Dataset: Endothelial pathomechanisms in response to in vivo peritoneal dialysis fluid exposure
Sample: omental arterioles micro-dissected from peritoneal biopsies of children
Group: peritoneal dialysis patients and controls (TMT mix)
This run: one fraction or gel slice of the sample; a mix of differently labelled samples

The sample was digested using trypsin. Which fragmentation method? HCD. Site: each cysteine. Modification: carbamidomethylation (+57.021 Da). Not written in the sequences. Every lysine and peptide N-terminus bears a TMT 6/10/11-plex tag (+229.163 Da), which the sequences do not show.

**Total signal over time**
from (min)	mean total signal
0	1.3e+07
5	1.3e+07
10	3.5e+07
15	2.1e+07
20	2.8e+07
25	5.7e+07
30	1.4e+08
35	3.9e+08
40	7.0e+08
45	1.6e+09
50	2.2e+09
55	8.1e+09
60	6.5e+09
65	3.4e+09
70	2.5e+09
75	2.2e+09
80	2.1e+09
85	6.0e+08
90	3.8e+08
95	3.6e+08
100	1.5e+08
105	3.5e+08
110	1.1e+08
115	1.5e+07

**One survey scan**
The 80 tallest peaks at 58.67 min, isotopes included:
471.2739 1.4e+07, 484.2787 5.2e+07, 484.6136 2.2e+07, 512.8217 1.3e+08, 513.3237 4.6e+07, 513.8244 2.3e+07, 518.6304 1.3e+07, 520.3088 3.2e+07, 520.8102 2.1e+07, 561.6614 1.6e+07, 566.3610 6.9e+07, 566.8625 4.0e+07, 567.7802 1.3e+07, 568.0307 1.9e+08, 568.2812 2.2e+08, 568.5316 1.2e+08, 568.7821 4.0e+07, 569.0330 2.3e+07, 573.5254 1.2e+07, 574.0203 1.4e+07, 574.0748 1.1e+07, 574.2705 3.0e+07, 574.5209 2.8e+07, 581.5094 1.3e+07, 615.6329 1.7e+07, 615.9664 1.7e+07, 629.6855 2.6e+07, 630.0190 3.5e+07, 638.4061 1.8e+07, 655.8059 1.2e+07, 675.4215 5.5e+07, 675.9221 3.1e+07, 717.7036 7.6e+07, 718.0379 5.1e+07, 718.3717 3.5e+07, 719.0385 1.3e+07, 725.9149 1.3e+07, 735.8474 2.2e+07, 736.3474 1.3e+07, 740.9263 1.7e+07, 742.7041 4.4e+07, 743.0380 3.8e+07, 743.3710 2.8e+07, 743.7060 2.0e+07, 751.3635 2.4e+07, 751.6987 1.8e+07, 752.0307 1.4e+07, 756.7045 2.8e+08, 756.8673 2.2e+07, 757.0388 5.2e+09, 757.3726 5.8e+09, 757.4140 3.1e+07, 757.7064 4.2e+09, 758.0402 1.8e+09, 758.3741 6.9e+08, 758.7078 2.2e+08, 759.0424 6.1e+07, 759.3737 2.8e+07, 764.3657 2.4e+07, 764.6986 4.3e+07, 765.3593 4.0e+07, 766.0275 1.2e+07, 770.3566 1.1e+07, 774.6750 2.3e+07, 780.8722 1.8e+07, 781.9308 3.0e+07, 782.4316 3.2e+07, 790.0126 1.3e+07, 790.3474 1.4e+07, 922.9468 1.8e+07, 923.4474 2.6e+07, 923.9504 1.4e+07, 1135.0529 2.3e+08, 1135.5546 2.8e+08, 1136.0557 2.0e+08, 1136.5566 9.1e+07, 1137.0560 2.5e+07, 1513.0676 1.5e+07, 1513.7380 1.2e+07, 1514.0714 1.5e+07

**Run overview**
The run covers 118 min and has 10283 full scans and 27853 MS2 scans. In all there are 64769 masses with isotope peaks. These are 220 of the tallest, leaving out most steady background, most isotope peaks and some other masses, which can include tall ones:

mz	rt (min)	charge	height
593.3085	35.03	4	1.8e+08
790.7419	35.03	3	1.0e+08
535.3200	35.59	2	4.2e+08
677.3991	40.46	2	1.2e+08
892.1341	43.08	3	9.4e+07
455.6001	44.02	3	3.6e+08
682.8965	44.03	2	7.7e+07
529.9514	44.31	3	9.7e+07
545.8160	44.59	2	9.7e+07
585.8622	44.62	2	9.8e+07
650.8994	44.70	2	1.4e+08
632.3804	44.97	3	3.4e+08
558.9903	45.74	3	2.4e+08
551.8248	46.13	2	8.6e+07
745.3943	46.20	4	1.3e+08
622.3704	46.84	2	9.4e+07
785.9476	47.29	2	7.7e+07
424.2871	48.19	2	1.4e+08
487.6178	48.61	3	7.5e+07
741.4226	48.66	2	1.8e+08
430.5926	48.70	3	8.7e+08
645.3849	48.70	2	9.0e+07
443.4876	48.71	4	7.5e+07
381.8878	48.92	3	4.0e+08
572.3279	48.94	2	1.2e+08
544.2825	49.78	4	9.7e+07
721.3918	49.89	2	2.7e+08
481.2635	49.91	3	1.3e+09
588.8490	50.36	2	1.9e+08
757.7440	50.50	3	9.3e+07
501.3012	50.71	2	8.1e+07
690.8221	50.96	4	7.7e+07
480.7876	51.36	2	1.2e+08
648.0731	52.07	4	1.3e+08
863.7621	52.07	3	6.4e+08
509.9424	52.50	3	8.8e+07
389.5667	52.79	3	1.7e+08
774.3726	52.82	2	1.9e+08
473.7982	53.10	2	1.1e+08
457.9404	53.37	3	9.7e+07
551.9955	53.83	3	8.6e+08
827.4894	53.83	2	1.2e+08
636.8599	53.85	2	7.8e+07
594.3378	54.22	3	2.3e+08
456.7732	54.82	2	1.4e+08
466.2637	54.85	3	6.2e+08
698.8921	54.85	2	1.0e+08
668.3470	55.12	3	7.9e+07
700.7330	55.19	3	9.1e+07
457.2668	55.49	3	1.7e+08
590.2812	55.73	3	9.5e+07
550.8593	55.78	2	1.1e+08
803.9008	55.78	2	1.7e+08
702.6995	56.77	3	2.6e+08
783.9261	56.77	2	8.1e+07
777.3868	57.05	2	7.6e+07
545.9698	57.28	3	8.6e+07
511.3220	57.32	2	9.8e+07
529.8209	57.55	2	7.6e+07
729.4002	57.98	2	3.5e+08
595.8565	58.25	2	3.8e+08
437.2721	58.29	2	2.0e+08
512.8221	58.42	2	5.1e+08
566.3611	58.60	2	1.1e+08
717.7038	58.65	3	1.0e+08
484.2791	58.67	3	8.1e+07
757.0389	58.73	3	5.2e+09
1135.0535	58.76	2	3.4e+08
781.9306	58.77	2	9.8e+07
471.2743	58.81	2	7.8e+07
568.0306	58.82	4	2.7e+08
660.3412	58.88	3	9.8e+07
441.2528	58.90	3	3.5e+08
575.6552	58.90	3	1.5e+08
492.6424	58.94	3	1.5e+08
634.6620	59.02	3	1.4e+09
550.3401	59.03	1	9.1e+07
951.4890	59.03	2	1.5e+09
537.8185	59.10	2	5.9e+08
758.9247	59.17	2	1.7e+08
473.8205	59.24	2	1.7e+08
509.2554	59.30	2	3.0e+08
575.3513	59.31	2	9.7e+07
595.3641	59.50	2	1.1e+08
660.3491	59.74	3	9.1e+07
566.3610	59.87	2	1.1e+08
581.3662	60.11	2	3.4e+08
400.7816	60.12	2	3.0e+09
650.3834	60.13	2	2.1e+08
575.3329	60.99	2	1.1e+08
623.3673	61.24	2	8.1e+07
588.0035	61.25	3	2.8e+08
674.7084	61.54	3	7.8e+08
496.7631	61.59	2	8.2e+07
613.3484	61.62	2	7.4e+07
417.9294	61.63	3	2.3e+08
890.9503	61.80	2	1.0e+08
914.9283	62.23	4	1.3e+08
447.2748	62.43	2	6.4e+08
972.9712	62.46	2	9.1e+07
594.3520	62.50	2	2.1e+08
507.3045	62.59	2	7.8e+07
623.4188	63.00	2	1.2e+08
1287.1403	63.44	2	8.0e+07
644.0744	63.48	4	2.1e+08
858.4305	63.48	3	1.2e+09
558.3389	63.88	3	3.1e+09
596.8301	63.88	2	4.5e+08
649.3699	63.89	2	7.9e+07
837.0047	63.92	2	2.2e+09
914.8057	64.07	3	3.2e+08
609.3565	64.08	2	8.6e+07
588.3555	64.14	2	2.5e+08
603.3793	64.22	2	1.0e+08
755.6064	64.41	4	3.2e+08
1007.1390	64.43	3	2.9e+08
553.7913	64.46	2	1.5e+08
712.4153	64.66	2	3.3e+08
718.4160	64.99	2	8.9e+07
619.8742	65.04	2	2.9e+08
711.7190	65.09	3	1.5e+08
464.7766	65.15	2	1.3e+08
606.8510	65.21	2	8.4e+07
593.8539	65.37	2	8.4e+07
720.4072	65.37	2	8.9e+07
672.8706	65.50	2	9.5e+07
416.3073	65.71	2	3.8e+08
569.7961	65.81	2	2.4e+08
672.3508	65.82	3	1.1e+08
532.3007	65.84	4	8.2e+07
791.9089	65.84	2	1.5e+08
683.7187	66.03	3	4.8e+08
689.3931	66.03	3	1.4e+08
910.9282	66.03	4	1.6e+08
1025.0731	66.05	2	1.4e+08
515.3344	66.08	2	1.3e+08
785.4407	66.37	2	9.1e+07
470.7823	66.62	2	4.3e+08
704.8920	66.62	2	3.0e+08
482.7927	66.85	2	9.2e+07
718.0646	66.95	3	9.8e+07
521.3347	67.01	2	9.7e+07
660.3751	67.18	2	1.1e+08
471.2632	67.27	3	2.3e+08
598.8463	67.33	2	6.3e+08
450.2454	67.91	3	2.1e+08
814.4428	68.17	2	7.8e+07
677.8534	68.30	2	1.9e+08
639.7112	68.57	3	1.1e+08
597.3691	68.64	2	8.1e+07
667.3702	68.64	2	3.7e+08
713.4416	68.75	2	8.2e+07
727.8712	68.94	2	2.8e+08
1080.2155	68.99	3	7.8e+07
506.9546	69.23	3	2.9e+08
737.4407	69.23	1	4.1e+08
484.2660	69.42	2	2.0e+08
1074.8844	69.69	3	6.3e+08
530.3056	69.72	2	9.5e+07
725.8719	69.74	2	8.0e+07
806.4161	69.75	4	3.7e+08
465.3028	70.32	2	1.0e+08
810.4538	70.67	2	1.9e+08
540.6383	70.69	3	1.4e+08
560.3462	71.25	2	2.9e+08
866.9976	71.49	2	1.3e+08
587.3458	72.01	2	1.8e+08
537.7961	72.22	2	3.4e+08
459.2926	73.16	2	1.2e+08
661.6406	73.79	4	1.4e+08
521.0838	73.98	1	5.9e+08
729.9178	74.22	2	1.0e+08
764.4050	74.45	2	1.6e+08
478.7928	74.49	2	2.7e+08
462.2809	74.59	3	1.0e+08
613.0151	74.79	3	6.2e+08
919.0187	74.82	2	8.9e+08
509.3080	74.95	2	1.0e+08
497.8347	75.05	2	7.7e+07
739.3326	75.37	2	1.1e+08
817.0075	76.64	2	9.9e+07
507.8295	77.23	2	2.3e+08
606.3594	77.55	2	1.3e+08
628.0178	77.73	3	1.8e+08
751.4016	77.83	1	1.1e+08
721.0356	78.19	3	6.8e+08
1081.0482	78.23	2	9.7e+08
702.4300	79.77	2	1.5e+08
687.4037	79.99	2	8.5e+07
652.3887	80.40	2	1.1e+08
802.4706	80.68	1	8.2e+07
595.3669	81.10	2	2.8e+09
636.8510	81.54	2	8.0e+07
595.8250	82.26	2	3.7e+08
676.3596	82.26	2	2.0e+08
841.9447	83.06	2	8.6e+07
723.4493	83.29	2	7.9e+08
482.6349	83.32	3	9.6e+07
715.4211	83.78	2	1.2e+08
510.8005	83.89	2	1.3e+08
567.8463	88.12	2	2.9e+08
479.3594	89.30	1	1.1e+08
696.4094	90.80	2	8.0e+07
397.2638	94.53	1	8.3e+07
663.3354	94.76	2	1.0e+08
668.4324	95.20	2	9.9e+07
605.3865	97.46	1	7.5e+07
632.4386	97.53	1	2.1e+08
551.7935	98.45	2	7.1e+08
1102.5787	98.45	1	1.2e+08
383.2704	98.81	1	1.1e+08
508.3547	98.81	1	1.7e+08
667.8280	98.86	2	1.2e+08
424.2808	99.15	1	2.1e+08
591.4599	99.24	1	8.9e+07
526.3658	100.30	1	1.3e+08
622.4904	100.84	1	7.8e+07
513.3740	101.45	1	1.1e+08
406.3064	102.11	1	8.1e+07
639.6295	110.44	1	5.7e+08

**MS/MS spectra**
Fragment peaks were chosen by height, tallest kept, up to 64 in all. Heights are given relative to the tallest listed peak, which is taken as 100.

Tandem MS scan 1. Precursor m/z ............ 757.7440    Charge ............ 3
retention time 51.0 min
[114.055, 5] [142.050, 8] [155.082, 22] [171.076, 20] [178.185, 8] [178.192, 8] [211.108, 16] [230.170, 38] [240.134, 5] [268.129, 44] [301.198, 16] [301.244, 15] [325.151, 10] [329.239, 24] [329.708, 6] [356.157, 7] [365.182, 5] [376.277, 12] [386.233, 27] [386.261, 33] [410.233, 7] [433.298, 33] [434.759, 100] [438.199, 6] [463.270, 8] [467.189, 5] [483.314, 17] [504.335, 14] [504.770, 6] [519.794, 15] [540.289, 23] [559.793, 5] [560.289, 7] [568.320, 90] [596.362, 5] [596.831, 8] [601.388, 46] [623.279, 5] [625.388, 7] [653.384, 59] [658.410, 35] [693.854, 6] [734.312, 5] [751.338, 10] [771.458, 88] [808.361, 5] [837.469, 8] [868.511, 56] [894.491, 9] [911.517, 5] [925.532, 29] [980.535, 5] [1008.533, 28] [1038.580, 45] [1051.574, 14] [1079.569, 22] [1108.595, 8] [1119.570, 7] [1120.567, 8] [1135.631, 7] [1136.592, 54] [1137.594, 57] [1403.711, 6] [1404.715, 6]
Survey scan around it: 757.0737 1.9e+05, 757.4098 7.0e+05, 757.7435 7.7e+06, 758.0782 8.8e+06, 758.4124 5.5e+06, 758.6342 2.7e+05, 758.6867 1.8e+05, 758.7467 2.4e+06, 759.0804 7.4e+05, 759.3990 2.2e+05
Putative IDs:
1. VGPP(ox)GPSGNAGPP(ox)GPP(ox)GPAGK, 0.90
Protein: Collagen alpha-1(I) chain (COL1A1, P02452)
Annotated peaks:
mz,ion
434.759,y7(2+)
568.320,y10(2+)
771.458,y6
653.384,b5
1137.594,b11 iso1
868.511,y7
1136.592,b11
601.388,y4
1038.580,y9
268.129,internal GPP(ox)
230.170,intact tag
658.410,y5
386.261,b2
433.298,y2
925.532,y8
1008.533,b9
386.233,y6(2+)
329.239,b1
1079.569,b10
155.082,internal GP
171.076,internal P(ox)G
483.314,b3
301.198,y4(2+)
211.108,internal PP(ox)
519.794,y9(2+)
301.244,a1
1051.574,a10
504.335,y3
376.277,y1
325.151,internal GPP(ox)G
894.491,b8
463.270,y8(2+)
596.831,y11(2+)
1120.567,b11-17 iso1
1108.595,a11
837.469,b7
1119.570,b11-17
625.388,a5
356.157,internal PSGN
1135.631,y10
438.199,internal P(ox)GPP(ox)G
1404.715,b14 iso1
1403.711,b14
329.708,y5(2+)
980.535,a9
596.362,b4
365.182,internal PP(ox)GP

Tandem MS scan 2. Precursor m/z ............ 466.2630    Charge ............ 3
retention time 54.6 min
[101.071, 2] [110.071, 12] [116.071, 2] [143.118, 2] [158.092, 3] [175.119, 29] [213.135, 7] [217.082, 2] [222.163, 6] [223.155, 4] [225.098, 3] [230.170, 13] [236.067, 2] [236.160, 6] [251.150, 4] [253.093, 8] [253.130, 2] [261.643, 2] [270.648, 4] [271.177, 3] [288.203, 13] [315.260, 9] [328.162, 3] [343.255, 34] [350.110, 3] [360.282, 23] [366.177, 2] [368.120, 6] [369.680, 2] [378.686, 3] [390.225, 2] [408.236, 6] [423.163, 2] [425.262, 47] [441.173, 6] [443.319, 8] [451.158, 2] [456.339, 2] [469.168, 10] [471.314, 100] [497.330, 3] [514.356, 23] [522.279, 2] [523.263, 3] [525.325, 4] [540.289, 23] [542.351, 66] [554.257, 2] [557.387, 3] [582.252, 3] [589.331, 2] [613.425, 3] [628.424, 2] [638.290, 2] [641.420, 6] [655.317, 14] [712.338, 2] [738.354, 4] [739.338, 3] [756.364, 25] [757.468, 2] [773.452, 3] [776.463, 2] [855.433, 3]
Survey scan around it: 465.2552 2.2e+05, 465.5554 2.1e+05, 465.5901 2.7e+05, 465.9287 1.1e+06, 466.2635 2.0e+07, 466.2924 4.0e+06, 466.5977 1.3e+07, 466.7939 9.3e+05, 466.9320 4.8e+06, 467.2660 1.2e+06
Putative IDs:
1. LQAVTDDHIR, 0.99
Protein: Flavin reductase (NADPH) (BLVRB, P30043)
Annotated peaks:
mz,ion
471.314,b2
542.351,b3
425.262,y3
343.255,b1
175.119,y1
756.364,y6
514.356,a3
540.289,y4
655.317,y5
288.203,y2
230.170,intact tag
110.071,immonium H
469.168,internal TDDH
315.260,a1
443.319,a2
253.093,internal DH
213.135,y3(2+)
368.120,internal DDH
641.420,b4
408.236,y3-17
223.155,internal HI-28
270.648,y4(2+)
251.150,internal HI
525.325,b3-17
738.354,y6-18
271.177,y2-17
523.263,y4-17
158.092,y1-17
378.686,y6(2+)
613.425,a4
225.098,internal DH-28
855.433,y7
739.338,y6-17
328.162,y5(2+)
366.177,internal DHI
101.071,immonium Q
369.680,y6-18(2+)
261.643,y4-18(2+)
638.290,y5-17
217.082,internal TD
522.279,y4-18

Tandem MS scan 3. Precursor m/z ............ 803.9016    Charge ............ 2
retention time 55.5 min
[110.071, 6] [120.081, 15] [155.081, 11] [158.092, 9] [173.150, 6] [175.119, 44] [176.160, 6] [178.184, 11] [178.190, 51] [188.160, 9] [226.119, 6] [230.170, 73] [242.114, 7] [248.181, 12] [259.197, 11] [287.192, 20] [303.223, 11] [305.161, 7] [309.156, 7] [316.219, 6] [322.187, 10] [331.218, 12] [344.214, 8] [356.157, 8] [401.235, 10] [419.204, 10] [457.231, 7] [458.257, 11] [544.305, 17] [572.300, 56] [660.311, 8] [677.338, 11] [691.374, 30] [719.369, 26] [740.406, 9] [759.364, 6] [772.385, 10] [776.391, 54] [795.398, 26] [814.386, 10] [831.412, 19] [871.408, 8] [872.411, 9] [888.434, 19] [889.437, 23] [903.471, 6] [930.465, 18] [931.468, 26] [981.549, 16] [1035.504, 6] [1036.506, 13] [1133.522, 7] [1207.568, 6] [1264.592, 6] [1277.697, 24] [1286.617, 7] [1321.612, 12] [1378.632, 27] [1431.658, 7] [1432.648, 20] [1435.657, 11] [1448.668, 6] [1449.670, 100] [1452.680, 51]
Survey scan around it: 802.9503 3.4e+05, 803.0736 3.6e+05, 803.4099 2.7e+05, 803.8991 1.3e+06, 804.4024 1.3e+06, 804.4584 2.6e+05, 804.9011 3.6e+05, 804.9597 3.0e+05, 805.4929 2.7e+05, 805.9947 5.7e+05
Putative IDs:
1. GGGGNFGPGPGSNFR, 0.99
Protein: Heterogeneous nuclear ribonucleoproteins A2/B1 (HNRNPA2B1, P22626)
Annotated peaks:
mz,ion
230.170,intact tag
572.300,b5
776.391,b7
175.119,y1
691.374,a6
719.369,b6
287.192,b1
831.412,y8
888.434,y9
930.465,b9
544.305,a5
120.081,immonium F
259.197,a1
458.257,b4
677.338,y6
322.187,y2
814.386,y8-17
419.204,y3-17
401.235,b3
158.092,y1-17
660.311,y6-17
871.408,y9-17
356.157,internal PGSN
344.214,b2
242.114,internal PGS
309.156,internal GPGP
305.161,y2-17
316.219,a2
759.364,b7-17
1035.504,y10

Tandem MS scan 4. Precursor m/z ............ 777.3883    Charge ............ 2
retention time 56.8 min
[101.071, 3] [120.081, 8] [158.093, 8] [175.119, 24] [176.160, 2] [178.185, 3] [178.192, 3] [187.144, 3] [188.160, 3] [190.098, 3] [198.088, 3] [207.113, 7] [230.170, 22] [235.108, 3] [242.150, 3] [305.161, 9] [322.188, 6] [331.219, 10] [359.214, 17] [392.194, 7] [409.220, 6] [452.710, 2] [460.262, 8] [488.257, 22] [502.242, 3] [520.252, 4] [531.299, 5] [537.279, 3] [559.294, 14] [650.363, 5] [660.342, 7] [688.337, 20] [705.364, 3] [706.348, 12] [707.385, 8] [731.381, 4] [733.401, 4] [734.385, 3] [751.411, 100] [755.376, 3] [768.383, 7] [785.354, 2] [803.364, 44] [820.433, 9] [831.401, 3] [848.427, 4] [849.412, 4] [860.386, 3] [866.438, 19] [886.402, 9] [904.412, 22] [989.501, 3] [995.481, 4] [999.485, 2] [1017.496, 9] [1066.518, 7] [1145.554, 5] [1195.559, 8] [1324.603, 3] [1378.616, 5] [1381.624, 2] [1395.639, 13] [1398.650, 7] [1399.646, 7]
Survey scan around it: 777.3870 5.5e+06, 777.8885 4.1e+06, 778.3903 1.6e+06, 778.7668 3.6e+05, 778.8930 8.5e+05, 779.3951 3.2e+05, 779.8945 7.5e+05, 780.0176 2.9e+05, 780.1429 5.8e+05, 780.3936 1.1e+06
Putative IDs:
1. EEAEN(deam)TLQSFR, 0.99
Protein: Vimentin (VIM, P08670)
Annotated peaks:
mz,ion
751.411,y6
803.364,b5
175.119,y1
904.412,b6
230.170,intact tag
488.257,b2
688.337,b4
866.438,y7
359.214,b1
559.294,b3
331.219,a1
886.402,b6-18
305.161,y2-17
1017.496,b7
158.093,y1-17
1195.559,y10
120.081,immonium F
460.262,a2
1066.518,y9
660.342,a4
768.383,prec-18(2+)
392.194,y3-17
207.113,internal SF-28
409.220,y3
322.188,y2
650.363,y5
1145.554,b8
531.299,a3
848.427,y7-18
733.401,y6-18
849.412,y7-17
995.481,y8
520.252,y4-17
101.071,immonium Q
989.501,a7
235.108,internal SF
537.279,y4
734.385,y6-17
242.150,internal LQ
999.485,b7-18
785.354,b5-18

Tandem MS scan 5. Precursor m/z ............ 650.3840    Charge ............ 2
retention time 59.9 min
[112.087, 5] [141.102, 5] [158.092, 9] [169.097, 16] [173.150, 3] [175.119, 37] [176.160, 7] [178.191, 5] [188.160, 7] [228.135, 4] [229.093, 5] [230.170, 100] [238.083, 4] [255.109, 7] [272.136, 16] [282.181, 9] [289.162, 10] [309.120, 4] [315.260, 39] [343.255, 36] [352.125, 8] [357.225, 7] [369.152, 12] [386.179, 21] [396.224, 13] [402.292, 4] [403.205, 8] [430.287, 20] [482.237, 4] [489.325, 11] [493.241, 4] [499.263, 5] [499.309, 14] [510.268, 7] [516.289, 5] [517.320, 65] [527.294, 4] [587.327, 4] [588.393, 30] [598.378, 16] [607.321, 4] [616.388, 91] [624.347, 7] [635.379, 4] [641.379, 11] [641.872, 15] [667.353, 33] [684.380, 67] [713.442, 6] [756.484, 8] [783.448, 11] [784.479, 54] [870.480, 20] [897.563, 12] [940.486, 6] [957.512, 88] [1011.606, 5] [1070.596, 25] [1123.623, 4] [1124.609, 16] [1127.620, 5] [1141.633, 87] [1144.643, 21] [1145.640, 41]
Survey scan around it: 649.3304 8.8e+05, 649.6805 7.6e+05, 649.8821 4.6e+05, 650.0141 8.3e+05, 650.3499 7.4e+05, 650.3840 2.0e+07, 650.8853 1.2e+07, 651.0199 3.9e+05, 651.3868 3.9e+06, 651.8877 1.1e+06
Putative IDs:
1. ISSVPAINNR, 0.99
Protein: Prolargin (PRELP, P51888)
Annotated peaks:
mz,ion
230.170,intact tag
616.388,b4
957.512,y9
684.380,y6
517.320,b3
784.479,b6
315.260,a1
175.119,y1
343.255,b1
667.353,y6-17
588.393,a4
386.179,y3-17
430.287,b2
870.480,y8
272.136,y2-17
598.378,b4-18
169.097,internal PA
641.872,prec-17(2+)
499.309,b3-18
396.224,internal PAIN
897.563,b7
783.448,y7
641.379,prec-18(2+)
489.325,a3
289.162,y2
282.181,internal PAI
158.092,y1-17
403.205,y3
756.484,a6
510.268,internal PAINN
713.442,b5
940.486,y9-17
1011.606,b8
112.087,immonium R-17
499.263,y4-17
141.102,internal PA-28
516.289,y4
229.093,internal NN
402.292,a2
587.327,y5
228.135,internal IN

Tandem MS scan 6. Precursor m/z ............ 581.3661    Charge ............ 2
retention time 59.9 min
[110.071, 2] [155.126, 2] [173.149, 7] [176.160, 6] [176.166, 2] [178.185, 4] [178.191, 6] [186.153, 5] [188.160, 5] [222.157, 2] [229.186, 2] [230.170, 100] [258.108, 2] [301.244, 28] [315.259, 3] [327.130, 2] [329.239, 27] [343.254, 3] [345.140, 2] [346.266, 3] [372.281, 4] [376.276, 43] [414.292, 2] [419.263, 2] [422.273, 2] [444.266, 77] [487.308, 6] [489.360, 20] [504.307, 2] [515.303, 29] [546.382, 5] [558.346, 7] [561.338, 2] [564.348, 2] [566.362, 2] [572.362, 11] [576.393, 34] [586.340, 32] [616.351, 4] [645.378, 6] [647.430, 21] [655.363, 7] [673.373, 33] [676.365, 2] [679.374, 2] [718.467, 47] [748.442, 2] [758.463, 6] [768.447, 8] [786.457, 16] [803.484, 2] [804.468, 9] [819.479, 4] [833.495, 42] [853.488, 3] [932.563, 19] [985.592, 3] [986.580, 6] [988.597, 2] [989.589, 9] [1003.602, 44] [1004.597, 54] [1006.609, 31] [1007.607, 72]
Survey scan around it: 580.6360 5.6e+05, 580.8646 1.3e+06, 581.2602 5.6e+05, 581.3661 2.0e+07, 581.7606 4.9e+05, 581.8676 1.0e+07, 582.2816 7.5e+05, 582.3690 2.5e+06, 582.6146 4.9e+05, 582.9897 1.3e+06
Putative IDs:
1. VDAASLK, 0.99
Protein: Decorin (DCN, P07585)
Annotated peaks:
mz,ion
230.170,intact tag
444.266,b2
718.467,y5
376.276,y1
833.495,y6
576.393,y3
673.373,b5
586.340,b4
515.303,b3
301.244,a1
329.239,b1
647.430,y4
489.360,y2
786.457,b6
572.362,prec-18(2+)
768.447,b6-18
655.363,b5-18
558.346,a4
758.463,a6
487.308,a3
645.378,a5
258.108,internal DAA
345.140,internal DAAS

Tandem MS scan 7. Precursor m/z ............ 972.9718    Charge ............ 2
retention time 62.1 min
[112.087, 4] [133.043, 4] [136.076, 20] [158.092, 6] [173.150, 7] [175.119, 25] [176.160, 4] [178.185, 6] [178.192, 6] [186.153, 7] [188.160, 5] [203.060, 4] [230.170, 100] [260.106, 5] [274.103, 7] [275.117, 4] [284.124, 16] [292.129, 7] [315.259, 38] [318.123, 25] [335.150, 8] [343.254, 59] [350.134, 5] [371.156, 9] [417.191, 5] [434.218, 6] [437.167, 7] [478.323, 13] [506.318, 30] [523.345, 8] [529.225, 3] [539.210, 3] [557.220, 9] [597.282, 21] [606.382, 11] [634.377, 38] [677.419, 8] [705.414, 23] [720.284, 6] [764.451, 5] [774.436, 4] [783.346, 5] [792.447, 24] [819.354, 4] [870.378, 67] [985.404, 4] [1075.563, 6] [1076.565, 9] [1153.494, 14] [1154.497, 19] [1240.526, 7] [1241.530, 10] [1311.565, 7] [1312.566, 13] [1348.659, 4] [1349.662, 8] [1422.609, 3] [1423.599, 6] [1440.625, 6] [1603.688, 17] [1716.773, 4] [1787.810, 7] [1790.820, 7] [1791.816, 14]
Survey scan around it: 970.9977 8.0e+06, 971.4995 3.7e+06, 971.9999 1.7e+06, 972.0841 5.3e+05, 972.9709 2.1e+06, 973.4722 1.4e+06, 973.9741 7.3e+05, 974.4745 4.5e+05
Putative IDs:
1. LYQASPADSGEYVCR, 0.99
Protein: Basement membrane-specific heparan sulfate proteoglycan core protein (HSPG2, P98160)
Annotated peaks:
mz,ion
230.170,intact tag
870.378,y7
343.254,b1
315.259,a1
634.377,b3
506.318,b2
175.119,y1
318.123,y2-17
792.447,b5
705.414,b4
597.282,y4
136.076,immonium Y
1154.497,y10 iso1
284.124,internal PAD
1153.494,y10
478.323,a2
606.382,a3
1241.530,y11 iso1
371.156,internal SPAD
557.220,internal PADSGE
335.150,y2
677.419,a4
1240.526,y11
292.129,internal YQ
1311.565,y12
437.167,internal SGEY
274.103,internal ADS
158.092,y1-17
1075.563,b8
434.218,y3
764.451,a5
260.106,internal VC
783.346,y6
417.191,y3-17
350.134,internal GEY
774.436,b5-18
985.404,y8
133.043,immonium C(cam)
112.087,immonium R-17
1348.659,b11

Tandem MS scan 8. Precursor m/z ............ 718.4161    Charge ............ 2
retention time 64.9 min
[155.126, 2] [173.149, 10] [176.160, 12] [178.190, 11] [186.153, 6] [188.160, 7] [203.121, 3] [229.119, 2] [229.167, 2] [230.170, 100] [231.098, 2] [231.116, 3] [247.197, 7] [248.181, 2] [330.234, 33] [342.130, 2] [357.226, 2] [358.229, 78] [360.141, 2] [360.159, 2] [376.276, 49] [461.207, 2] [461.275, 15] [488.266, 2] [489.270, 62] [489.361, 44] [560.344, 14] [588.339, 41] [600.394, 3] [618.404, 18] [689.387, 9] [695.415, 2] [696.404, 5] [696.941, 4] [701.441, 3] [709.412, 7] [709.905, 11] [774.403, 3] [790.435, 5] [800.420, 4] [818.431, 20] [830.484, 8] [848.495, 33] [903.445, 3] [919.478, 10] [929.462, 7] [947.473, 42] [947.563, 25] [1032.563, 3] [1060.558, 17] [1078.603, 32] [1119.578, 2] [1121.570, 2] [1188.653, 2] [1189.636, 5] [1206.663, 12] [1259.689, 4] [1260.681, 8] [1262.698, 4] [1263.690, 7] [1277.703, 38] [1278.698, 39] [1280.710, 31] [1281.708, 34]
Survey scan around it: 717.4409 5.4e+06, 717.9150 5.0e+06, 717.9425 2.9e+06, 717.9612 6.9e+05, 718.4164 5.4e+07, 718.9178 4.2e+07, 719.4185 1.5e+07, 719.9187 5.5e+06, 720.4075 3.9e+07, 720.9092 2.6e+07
Putative IDs:
1. QMVETELK, 0.99
Protein: 14-3-3 protein epsilon (YWHAE, P62258)
Annotated peaks:
mz,ion
230.170,intact tag
358.229,b1
489.270,b2
376.276,y1
489.361,y2
947.473,b6
588.339,b3
330.234,a1
848.495,y5
1078.603,y7
947.563,y6
818.431,b5
618.404,y3
1060.558,b7
461.275,a2
560.344,a3
709.905,prec-17(2+)
919.478,a6
830.484,y5-18
929.462,b6-18
709.412,prec-18(2+)
790.435,a5
800.420,b5-18
1032.563,a7
203.121,internal MV-28
600.394,y3-18
701.441,y4-18
231.116,internal MV
342.130,internal ETE-18
229.119,internal VE
360.159,internal MVE
360.141,internal ETE
461.207,internal MVET
231.098,internal ET

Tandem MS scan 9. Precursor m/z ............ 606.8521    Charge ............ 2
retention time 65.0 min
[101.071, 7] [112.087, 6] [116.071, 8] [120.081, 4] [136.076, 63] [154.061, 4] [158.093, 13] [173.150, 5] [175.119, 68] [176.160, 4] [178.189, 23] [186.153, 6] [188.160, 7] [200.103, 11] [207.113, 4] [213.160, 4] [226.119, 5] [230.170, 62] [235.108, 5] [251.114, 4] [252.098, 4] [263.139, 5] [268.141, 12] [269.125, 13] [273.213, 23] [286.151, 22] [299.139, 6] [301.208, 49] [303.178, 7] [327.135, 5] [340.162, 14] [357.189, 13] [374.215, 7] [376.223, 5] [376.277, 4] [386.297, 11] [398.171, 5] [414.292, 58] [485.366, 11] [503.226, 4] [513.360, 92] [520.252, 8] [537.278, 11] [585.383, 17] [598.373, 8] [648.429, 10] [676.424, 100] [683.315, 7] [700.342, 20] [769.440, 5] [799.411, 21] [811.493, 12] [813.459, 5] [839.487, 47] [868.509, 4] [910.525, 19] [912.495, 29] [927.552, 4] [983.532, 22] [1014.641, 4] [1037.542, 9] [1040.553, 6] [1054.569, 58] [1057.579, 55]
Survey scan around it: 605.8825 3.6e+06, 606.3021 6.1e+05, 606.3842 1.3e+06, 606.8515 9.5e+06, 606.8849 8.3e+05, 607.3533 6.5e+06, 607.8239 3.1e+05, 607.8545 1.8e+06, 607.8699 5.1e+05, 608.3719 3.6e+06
Putative IDs:
1. ALVYYAQR, 0.99
Protein: Hormone-sensitive lipase (LIPE, Q05469)
Annotated peaks:
mz,ion
676.424,b4
513.360,b3
175.119,y1
136.076,immonium Y
230.170,intact tag
414.292,b2
301.208,b1
839.487,b5
912.495,y7
273.213,a1
286.151,y2-17
799.411,y6
700.342,y5
910.525,b6
357.189,y3-17
158.093,y1-17
811.493,a5
386.297,a2
537.278,y4
485.366,a3
200.103,internal AQ
648.429,a4
520.252,y4-17
374.215,y3
101.071,immonium Q
303.178,y2
683.315,y5-17
112.087,immonium R-17
299.139,internal YY-28
327.135,internal YY
376.223,internal LVY
398.171,internal YYA
263.139,internal VY
235.108,internal YA
213.160,internal LV
207.113,internal YA-28

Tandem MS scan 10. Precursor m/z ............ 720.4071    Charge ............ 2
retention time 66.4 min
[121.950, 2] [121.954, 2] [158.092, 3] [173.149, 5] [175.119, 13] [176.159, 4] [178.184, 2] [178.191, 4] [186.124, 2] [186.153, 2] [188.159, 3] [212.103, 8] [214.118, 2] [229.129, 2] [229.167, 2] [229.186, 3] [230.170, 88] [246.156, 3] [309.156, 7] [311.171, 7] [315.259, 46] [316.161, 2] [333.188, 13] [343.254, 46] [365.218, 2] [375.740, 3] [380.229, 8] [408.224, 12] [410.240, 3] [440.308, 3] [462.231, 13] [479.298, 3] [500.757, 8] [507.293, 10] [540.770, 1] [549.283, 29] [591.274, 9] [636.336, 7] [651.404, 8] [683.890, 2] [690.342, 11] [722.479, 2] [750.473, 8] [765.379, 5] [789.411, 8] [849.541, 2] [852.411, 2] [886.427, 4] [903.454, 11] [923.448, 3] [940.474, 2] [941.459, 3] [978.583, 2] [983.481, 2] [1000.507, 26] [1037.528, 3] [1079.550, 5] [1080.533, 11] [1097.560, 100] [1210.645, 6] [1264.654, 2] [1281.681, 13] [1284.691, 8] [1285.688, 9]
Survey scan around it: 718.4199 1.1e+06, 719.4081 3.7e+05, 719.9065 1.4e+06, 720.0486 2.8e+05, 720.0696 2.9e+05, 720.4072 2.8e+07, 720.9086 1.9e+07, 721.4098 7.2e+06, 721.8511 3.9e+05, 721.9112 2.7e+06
Putative IDs:
1. LPPNVVEESAR, 0.99
Protein: Alpha-2-macroglobulin (A2M, P01023)
Annotated peaks:
mz,ion
1097.560,y10
230.170,intact tag
315.259,a1
343.254,b1
549.283,y10(2+)
1000.507,y9
175.119,y1
333.188,y3
462.231,y4
408.224,internal PPNV
690.342,y6
1080.533,y10-17
903.454,y8
507.293,internal PPNVV
591.274,y5
500.757,y9(2+)
651.404,b4
212.103,internal PN
789.411,y7
750.473,b5
311.171,internal PNV
309.156,internal PPN
636.336,internal PPNVVE
1079.550,y10-18
886.427,y8-17
158.092,y1-17
440.308,b2
246.156,y2
410.240,internal PNVV
849.541,b6
186.124,internal NV-28
983.481,y9-17
316.161,y3-17
229.129,y2-17
978.583,b7
214.118,internal NV
722.479,a5
540.770,y10-17(2+)

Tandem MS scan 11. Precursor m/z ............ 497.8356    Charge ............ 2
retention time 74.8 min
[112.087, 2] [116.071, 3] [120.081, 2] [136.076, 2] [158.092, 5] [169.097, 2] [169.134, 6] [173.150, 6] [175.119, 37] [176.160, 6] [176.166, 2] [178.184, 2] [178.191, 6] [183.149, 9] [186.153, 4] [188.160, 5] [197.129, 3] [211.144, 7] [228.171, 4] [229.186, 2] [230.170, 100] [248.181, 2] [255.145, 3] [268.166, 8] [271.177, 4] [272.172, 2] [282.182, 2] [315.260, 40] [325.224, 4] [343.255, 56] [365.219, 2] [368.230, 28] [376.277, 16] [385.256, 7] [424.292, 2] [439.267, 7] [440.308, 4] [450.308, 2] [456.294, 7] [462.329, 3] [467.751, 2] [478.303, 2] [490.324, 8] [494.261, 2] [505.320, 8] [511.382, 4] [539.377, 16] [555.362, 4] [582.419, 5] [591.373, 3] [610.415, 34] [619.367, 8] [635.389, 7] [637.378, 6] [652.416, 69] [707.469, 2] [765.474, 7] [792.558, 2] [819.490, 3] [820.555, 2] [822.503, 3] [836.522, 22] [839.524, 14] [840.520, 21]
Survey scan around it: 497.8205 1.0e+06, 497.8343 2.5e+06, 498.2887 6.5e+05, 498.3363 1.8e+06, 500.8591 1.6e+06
Putative IDs:
1. LPVAPLR, 0.98
Protein: Complement C1s subcomponent (C1S, P09871)
Annotated peaks:
mz,ion
230.170,intact tag
652.416,y6
343.255,b1
315.260,a1
175.119,y1
610.415,b4
368.230,y3-17
539.377,b3
183.149,internal PL-28
268.166,internal PVA
385.256,y3
439.267,y4-17
456.294,y4
211.144,internal PL
635.389,y6-17
169.134,internal PV-28
158.092,y1-17
582.419,a4
271.177,y2-17
511.382,a3
555.362,y5
440.308,b2
197.129,internal PV
820.555,b6
792.558,a6
169.097,internal AP
707.469,b5
112.087,immonium R-17
478.303,internal PVAPL
282.182,internal APL
365.219,internal PVAP

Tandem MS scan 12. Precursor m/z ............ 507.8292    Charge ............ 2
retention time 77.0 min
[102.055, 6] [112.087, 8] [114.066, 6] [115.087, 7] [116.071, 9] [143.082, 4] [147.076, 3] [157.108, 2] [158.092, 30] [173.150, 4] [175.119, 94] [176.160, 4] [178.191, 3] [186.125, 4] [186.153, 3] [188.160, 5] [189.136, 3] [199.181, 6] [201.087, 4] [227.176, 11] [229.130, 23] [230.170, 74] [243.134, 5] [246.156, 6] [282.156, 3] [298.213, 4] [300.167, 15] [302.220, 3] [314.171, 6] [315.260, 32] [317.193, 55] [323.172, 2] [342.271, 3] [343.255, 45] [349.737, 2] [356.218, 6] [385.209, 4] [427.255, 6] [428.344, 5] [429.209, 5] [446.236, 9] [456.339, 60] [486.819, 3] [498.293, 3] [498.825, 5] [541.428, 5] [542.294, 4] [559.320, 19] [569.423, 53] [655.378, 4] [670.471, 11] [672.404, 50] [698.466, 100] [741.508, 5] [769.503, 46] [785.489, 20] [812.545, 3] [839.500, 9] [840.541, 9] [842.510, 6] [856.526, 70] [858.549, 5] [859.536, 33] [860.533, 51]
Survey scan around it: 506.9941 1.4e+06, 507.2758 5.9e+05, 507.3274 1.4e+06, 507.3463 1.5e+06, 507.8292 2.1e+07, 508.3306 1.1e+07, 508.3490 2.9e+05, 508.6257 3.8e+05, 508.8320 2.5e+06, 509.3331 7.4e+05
Putative IDs:
1. ILLEAAR, 0.65
2. ILIEAAR, 0.30
Mass alone cannot separate the I and L versions.
Protein: 4-trimethylaminobutyraldehyde dehydrogenase (ALDH9A1, P49189) (or a close relative)
Annotated peaks for the leading candidate:
mz,ion
698.466,b4
175.119,y1
230.170,intact tag
456.339,b2
317.193,y3
569.423,b3
672.404,y6
769.503,b5
343.255,b1
315.260,a1
158.092,y1-17
229.130,y2-17
559.320,y5
300.167,y3-17
670.471,a4
227.176,internal LL
446.236,y4
840.541,b6
112.087,immonium R-17
115.087,internal AA-28
356.218,internal LLE
427.255,internal LLEA
246.156,y2
102.055,immonium E
199.181,internal LL-28
314.171,internal LEA
741.508,a5
498.825,prec-18(2+)
243.134,internal LE
541.428,a3
428.344,a2
429.209,y4-17
143.082,internal AA
655.378,y6-17
542.294,y5-17
385.209,internal LEAA
201.087,internal EA
812.545,a6
157.108,y1-18

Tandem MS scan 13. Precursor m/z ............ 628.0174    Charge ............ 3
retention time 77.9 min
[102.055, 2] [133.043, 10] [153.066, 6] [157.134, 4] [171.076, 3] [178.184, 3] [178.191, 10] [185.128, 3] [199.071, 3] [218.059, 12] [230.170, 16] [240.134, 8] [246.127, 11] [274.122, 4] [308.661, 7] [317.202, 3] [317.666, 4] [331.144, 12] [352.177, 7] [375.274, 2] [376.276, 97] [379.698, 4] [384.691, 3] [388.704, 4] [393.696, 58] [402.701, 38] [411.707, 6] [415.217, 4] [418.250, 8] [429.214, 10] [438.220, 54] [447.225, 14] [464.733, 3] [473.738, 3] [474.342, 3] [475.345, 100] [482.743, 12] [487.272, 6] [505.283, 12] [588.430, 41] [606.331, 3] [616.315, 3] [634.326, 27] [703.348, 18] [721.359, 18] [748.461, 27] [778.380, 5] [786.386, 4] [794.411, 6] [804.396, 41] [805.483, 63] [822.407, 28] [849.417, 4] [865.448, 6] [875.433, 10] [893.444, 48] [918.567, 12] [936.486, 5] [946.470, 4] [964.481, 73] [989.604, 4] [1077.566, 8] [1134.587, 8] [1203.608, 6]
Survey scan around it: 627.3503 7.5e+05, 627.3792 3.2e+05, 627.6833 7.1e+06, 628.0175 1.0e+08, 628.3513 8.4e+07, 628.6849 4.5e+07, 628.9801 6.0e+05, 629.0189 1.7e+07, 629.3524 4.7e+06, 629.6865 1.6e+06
Putative IDs:
1. STSESTAALGCLVK, 0.99
Protein: Immunoglobulin heavy constant gamma 2 (IGHG2, P01859) (or a close relative)
Annotated peaks:
mz,ion
475.345,y2
376.276,y1
964.481,b8
805.483,y5
893.444,b7
804.396,b6-18
588.430,y3
822.407,b6
748.461,y4
634.326,b4
703.348,b5-18
721.359,b5
230.170,intact tag
918.567,y6
218.059,internal GC
331.144,internal LGC
505.283,b3
246.127,internal CL-28
133.043,immonium C(cam)
875.433,b7-18
1134.587,b10
1077.566,b9
418.250,b2
865.448,a7
487.272,b3-18
794.411,a6
936.486,a8
274.122,internal CL
989.604,y7
157.134,internal AL-28
946.470,b8-18
606.331,a4
185.128,internal AL
317.202,b1
616.315,b4-18
102.055,immonium E

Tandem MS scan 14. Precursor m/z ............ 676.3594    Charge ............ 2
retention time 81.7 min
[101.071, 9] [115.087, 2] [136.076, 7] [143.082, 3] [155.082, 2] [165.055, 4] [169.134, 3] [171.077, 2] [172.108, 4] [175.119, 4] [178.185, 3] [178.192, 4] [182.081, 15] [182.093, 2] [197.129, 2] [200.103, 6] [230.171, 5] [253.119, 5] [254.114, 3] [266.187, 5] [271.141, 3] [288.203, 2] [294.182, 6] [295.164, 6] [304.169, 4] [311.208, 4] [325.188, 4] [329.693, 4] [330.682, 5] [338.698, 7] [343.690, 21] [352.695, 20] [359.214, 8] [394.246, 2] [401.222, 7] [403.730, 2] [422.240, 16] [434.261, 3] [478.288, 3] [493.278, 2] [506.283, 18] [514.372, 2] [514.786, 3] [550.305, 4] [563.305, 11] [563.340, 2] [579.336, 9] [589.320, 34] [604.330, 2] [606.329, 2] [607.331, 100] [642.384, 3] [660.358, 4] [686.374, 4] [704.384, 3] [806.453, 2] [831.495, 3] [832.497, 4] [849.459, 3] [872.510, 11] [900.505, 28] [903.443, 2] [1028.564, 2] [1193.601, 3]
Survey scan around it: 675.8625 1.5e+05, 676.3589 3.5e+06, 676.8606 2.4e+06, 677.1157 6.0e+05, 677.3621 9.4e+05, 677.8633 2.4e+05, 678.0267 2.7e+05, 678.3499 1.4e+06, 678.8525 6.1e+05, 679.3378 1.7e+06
Putative IDs:
1. EFTPPVQAAY, 0.99
Protein: Hemoglobin subunit beta (HBB, P68871) (or a close relative)
Annotated peaks:
mz,ion
607.331,b3
589.320,b3-18
900.505,b6
506.283,b2
422.240,internal PPVQ
182.081,y1
872.510,a6
101.071,immonium Q
579.336,a3
359.214,b1
136.076,immonium Y
200.103,internal QA
294.182,internal PPV
253.119,y2
230.171,intact tag
325.188,internal PVQ
172.108,internal QA-28
686.374,b4-18
143.082,internal AA
271.141,internal QAA
478.288,a2
704.384,b4
169.134,internal PV-28
115.087,internal AA-28
1028.564,b7
493.278,internal PPVQA
197.129,internal PV

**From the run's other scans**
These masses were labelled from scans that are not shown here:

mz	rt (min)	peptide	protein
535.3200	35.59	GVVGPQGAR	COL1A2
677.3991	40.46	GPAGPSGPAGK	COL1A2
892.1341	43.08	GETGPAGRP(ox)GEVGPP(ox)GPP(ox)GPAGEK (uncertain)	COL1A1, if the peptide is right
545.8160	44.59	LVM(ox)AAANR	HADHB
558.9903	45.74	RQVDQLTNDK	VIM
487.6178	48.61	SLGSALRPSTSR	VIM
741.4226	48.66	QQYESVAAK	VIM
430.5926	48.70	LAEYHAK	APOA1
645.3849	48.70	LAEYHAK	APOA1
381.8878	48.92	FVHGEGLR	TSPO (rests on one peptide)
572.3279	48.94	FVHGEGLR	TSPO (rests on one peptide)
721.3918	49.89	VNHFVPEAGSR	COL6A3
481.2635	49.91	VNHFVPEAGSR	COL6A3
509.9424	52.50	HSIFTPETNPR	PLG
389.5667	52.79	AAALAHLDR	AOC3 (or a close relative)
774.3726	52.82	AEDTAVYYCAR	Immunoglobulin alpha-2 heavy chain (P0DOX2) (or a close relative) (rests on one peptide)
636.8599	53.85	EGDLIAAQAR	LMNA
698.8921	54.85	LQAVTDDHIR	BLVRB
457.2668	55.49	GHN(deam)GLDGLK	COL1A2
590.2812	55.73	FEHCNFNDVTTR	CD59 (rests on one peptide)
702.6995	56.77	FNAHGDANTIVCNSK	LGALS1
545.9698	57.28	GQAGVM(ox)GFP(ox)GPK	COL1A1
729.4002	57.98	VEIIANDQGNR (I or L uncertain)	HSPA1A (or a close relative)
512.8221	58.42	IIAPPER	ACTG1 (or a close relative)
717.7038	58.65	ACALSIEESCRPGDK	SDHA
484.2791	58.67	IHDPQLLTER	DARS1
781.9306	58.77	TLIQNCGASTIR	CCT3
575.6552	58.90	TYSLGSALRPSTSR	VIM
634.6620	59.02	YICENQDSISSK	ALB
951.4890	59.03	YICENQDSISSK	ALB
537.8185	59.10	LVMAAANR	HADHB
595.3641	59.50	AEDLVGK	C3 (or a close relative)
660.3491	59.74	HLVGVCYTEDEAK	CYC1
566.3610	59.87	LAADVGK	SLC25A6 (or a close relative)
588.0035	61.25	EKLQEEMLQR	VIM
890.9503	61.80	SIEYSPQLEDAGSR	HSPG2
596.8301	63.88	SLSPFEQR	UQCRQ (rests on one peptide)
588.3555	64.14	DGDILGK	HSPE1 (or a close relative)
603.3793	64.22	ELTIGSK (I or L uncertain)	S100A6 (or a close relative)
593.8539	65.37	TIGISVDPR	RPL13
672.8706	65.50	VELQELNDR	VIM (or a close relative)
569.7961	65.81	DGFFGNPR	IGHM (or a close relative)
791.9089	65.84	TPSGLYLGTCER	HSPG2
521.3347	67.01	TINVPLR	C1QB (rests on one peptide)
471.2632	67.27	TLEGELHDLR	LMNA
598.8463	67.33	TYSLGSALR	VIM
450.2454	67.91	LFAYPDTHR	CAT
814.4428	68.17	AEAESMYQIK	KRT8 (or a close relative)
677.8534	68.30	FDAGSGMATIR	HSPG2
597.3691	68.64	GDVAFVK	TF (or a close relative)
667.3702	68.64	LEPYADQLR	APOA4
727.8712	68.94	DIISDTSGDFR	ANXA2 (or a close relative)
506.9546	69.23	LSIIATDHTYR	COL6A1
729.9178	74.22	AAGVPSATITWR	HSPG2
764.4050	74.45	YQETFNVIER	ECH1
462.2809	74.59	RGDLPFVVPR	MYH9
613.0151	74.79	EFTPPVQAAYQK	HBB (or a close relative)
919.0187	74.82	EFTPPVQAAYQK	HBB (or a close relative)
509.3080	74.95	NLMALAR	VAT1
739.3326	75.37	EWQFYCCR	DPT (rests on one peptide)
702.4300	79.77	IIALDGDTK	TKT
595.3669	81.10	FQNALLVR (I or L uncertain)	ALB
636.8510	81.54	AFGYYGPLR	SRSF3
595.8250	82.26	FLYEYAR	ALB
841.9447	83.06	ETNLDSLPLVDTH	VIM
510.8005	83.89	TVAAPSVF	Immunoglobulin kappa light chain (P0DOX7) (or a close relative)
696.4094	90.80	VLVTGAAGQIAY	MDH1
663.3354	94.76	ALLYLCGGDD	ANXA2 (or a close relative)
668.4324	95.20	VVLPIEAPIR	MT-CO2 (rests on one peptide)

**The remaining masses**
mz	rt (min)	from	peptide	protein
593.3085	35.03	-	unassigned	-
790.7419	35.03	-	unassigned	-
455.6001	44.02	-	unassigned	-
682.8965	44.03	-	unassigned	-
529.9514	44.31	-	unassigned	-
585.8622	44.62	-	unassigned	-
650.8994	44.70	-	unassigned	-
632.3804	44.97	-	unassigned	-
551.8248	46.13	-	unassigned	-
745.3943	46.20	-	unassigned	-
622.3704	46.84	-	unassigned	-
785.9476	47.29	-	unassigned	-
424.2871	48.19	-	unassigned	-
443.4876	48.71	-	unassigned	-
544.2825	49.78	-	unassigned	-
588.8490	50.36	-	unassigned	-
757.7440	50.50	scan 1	VGPP(ox)GPSGNAGPP(ox)GPP(ox)GPAGK	COL1A1
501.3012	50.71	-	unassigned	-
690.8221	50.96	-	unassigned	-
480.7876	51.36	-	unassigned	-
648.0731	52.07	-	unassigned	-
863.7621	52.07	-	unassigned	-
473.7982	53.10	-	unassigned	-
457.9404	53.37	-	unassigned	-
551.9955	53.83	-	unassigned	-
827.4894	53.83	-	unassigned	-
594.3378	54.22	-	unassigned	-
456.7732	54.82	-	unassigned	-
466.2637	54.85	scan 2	LQAVTDDHIR	BLVRB
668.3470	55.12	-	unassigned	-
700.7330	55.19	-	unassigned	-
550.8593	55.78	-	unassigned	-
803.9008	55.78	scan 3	GGGGNFGPGPGSNFR	HNRNPA2B1
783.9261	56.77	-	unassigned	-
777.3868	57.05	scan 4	EEAEN(deam)TLQSFR	VIM
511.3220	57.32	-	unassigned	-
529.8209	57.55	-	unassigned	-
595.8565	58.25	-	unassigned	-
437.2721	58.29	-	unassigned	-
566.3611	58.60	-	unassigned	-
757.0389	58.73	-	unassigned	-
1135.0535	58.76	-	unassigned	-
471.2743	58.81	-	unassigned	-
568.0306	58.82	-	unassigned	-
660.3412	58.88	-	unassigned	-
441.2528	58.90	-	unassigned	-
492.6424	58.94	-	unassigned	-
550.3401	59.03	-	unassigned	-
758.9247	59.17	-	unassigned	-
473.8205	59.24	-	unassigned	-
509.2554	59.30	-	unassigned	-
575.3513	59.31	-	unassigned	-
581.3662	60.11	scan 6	VDAASLK	DCN
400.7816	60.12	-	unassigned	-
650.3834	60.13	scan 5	ISSVPAINNR	PRELP
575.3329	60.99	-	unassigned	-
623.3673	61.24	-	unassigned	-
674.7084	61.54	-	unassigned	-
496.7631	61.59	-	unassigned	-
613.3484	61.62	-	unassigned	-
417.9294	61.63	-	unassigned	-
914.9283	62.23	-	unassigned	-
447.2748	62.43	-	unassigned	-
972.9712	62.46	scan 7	LYQASPADSGEYVCR	HSPG2
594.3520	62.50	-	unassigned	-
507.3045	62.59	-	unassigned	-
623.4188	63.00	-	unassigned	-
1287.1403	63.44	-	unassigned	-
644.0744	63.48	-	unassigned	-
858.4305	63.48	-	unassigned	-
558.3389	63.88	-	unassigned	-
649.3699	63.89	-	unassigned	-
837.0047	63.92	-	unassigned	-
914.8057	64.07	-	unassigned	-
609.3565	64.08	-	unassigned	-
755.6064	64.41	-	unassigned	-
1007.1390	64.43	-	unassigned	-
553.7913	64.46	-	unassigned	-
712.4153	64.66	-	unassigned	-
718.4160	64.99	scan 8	QMVETELK	YWHAE
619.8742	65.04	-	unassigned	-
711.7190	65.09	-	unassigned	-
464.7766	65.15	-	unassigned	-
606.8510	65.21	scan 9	ALVYYAQR	LIPE
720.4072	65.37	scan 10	LPPNVVEESAR	A2M
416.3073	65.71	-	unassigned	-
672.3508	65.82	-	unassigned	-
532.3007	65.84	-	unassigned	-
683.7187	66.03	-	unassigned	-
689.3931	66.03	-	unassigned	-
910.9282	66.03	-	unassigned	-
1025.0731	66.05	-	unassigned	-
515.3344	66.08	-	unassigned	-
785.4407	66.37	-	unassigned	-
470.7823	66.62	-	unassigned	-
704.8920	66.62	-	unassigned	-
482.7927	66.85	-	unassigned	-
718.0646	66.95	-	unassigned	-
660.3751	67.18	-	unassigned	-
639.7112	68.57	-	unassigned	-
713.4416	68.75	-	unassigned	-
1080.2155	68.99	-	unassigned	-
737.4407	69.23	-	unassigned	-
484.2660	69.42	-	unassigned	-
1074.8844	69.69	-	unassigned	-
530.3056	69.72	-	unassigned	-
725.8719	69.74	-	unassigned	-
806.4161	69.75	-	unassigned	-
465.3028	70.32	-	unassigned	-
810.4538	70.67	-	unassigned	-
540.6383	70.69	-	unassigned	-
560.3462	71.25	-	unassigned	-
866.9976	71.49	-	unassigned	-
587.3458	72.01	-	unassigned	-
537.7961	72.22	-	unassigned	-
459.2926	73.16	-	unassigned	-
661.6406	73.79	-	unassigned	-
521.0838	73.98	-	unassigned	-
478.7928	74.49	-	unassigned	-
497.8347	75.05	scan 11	LPVAPLR	C1S
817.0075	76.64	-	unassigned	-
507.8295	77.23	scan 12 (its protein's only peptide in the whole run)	ILLEAAR (I or L uncertain)	ALDH9A1 (or a close relative) (rests on one peptide)
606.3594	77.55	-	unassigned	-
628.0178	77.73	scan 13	STSESTAALGCLVK	IGHG2 (or a close relative)
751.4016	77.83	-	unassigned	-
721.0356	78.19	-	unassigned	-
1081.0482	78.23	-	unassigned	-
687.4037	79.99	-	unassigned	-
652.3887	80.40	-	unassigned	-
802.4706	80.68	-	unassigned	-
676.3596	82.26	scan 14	EFTPPVQAAY	HBB (or a close relative)
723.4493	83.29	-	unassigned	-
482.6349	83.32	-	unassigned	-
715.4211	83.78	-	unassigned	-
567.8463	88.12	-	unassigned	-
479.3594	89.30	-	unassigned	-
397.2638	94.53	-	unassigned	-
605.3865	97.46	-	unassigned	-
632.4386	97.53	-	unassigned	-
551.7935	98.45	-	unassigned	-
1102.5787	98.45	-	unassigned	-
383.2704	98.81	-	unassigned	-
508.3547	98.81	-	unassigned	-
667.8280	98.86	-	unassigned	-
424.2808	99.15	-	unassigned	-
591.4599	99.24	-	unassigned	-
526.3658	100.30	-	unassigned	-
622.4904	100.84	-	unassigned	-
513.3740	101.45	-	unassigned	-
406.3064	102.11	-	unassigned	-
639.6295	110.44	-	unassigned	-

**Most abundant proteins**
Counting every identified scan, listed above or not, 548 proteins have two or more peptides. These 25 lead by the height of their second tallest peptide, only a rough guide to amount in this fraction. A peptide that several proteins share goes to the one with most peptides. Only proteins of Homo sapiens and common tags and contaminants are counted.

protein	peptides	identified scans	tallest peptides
Albumin (ALB, P02768)	26	52	2.8e+09 1.5e+09 3.7e+08
Vimentin (VIM, P08670)	25	50	6.3e+08 2.8e+08 2.4e+08
Hemoglobin subunit beta (HBB, P68871)	10	24	8.9e+08 2.0e+08 5.5e+07
Collagen alpha-2(I) chain (COL1A2, P08123)	14	34	4.2e+08 1.7e+08 1.2e+08
Basement membrane-specific heparan sulfate proteoglycan core protein (HSPG2, P98160)	25	44	1.9e+08 1.5e+08 1.0e+08
Annexin A2 (ANXA2, P07355) (or a close relative)	4	5	2.8e+08 1.0e+08 9.7e+06
Collagen alpha-1(I) chain (COL1A1, P02452)	18	44	1.9e+08 9.4e+07 9.3e+07
Prelamin-A/C (LMNA, P02545)	6	11	2.3e+08 7.8e+07 4.0e+07
Fibrillin-1 (FBN1, P35555)	25	47	6.5e+07 5.5e+07 2.3e+07
Plectin (PLEC, Q15149)	18	23	6.3e+07 5.5e+07 5.2e+07
Apolipoprotein A-I (APOA1, P02647)	8	14	8.7e+08 5.3e+07 2.7e+07
Transketolase (TKT, P29401)	4	8	1.5e+08 5.3e+07 2.1e+07
Complement C3 (C3, P01024)	13	14	1.1e+08 5.1e+07 3.1e+07
Myosin-11 (MYH11, P35749)	6	10	6.9e+07 5.1e+07 4.8e+06
Serotransferrin (TF, P02787)	11	16	8.1e+07 5.0e+07 2.0e+07
Trifunctional enzyme subunit beta, mitochondrial (HADHB, P55084)	3	15	5.9e+08 4.4e+07 7.7e+06
Apolipoprotein E (APOE, P02649)	5	6	5.4e+07 4.4e+07 1.0e+07
Laminin subunit gamma-1 (LAMC1, P11047)	7	10	4.2e+07 4.1e+07 4.1e+07
Hormone-sensitive lipase (LIPE, Q05469)	11	18	8.4e+07 4.0e+07 3.1e+07
Spectrin alpha chain, non-erythrocytic 1 (SPTAN1, Q13813)	15	19	5.7e+07 3.8e+07 1.4e+07
Catalase (CAT, P04040)	8	16	2.1e+08 3.7e+07 2.9e+07
ATP synthase F(1) complex subunit alpha, mitochondrial (ATP5F1A, P25705)	6	8	7.6e+07 3.7e+07 2.0e+07
Immunoglobulin heavy constant gamma 2 (IGHG2, P01859)	3	10	1.8e+08 3.5e+07 1.9e+05
Eosinophil peroxidase (EPX, P11678)	3	6	4.0e+07 3.1e+07 5.5e+06
EH domain-containing protein 2 (EHD2, Q9NZN4)	5	5	7.4e+07 2.9e+07 5.0e+06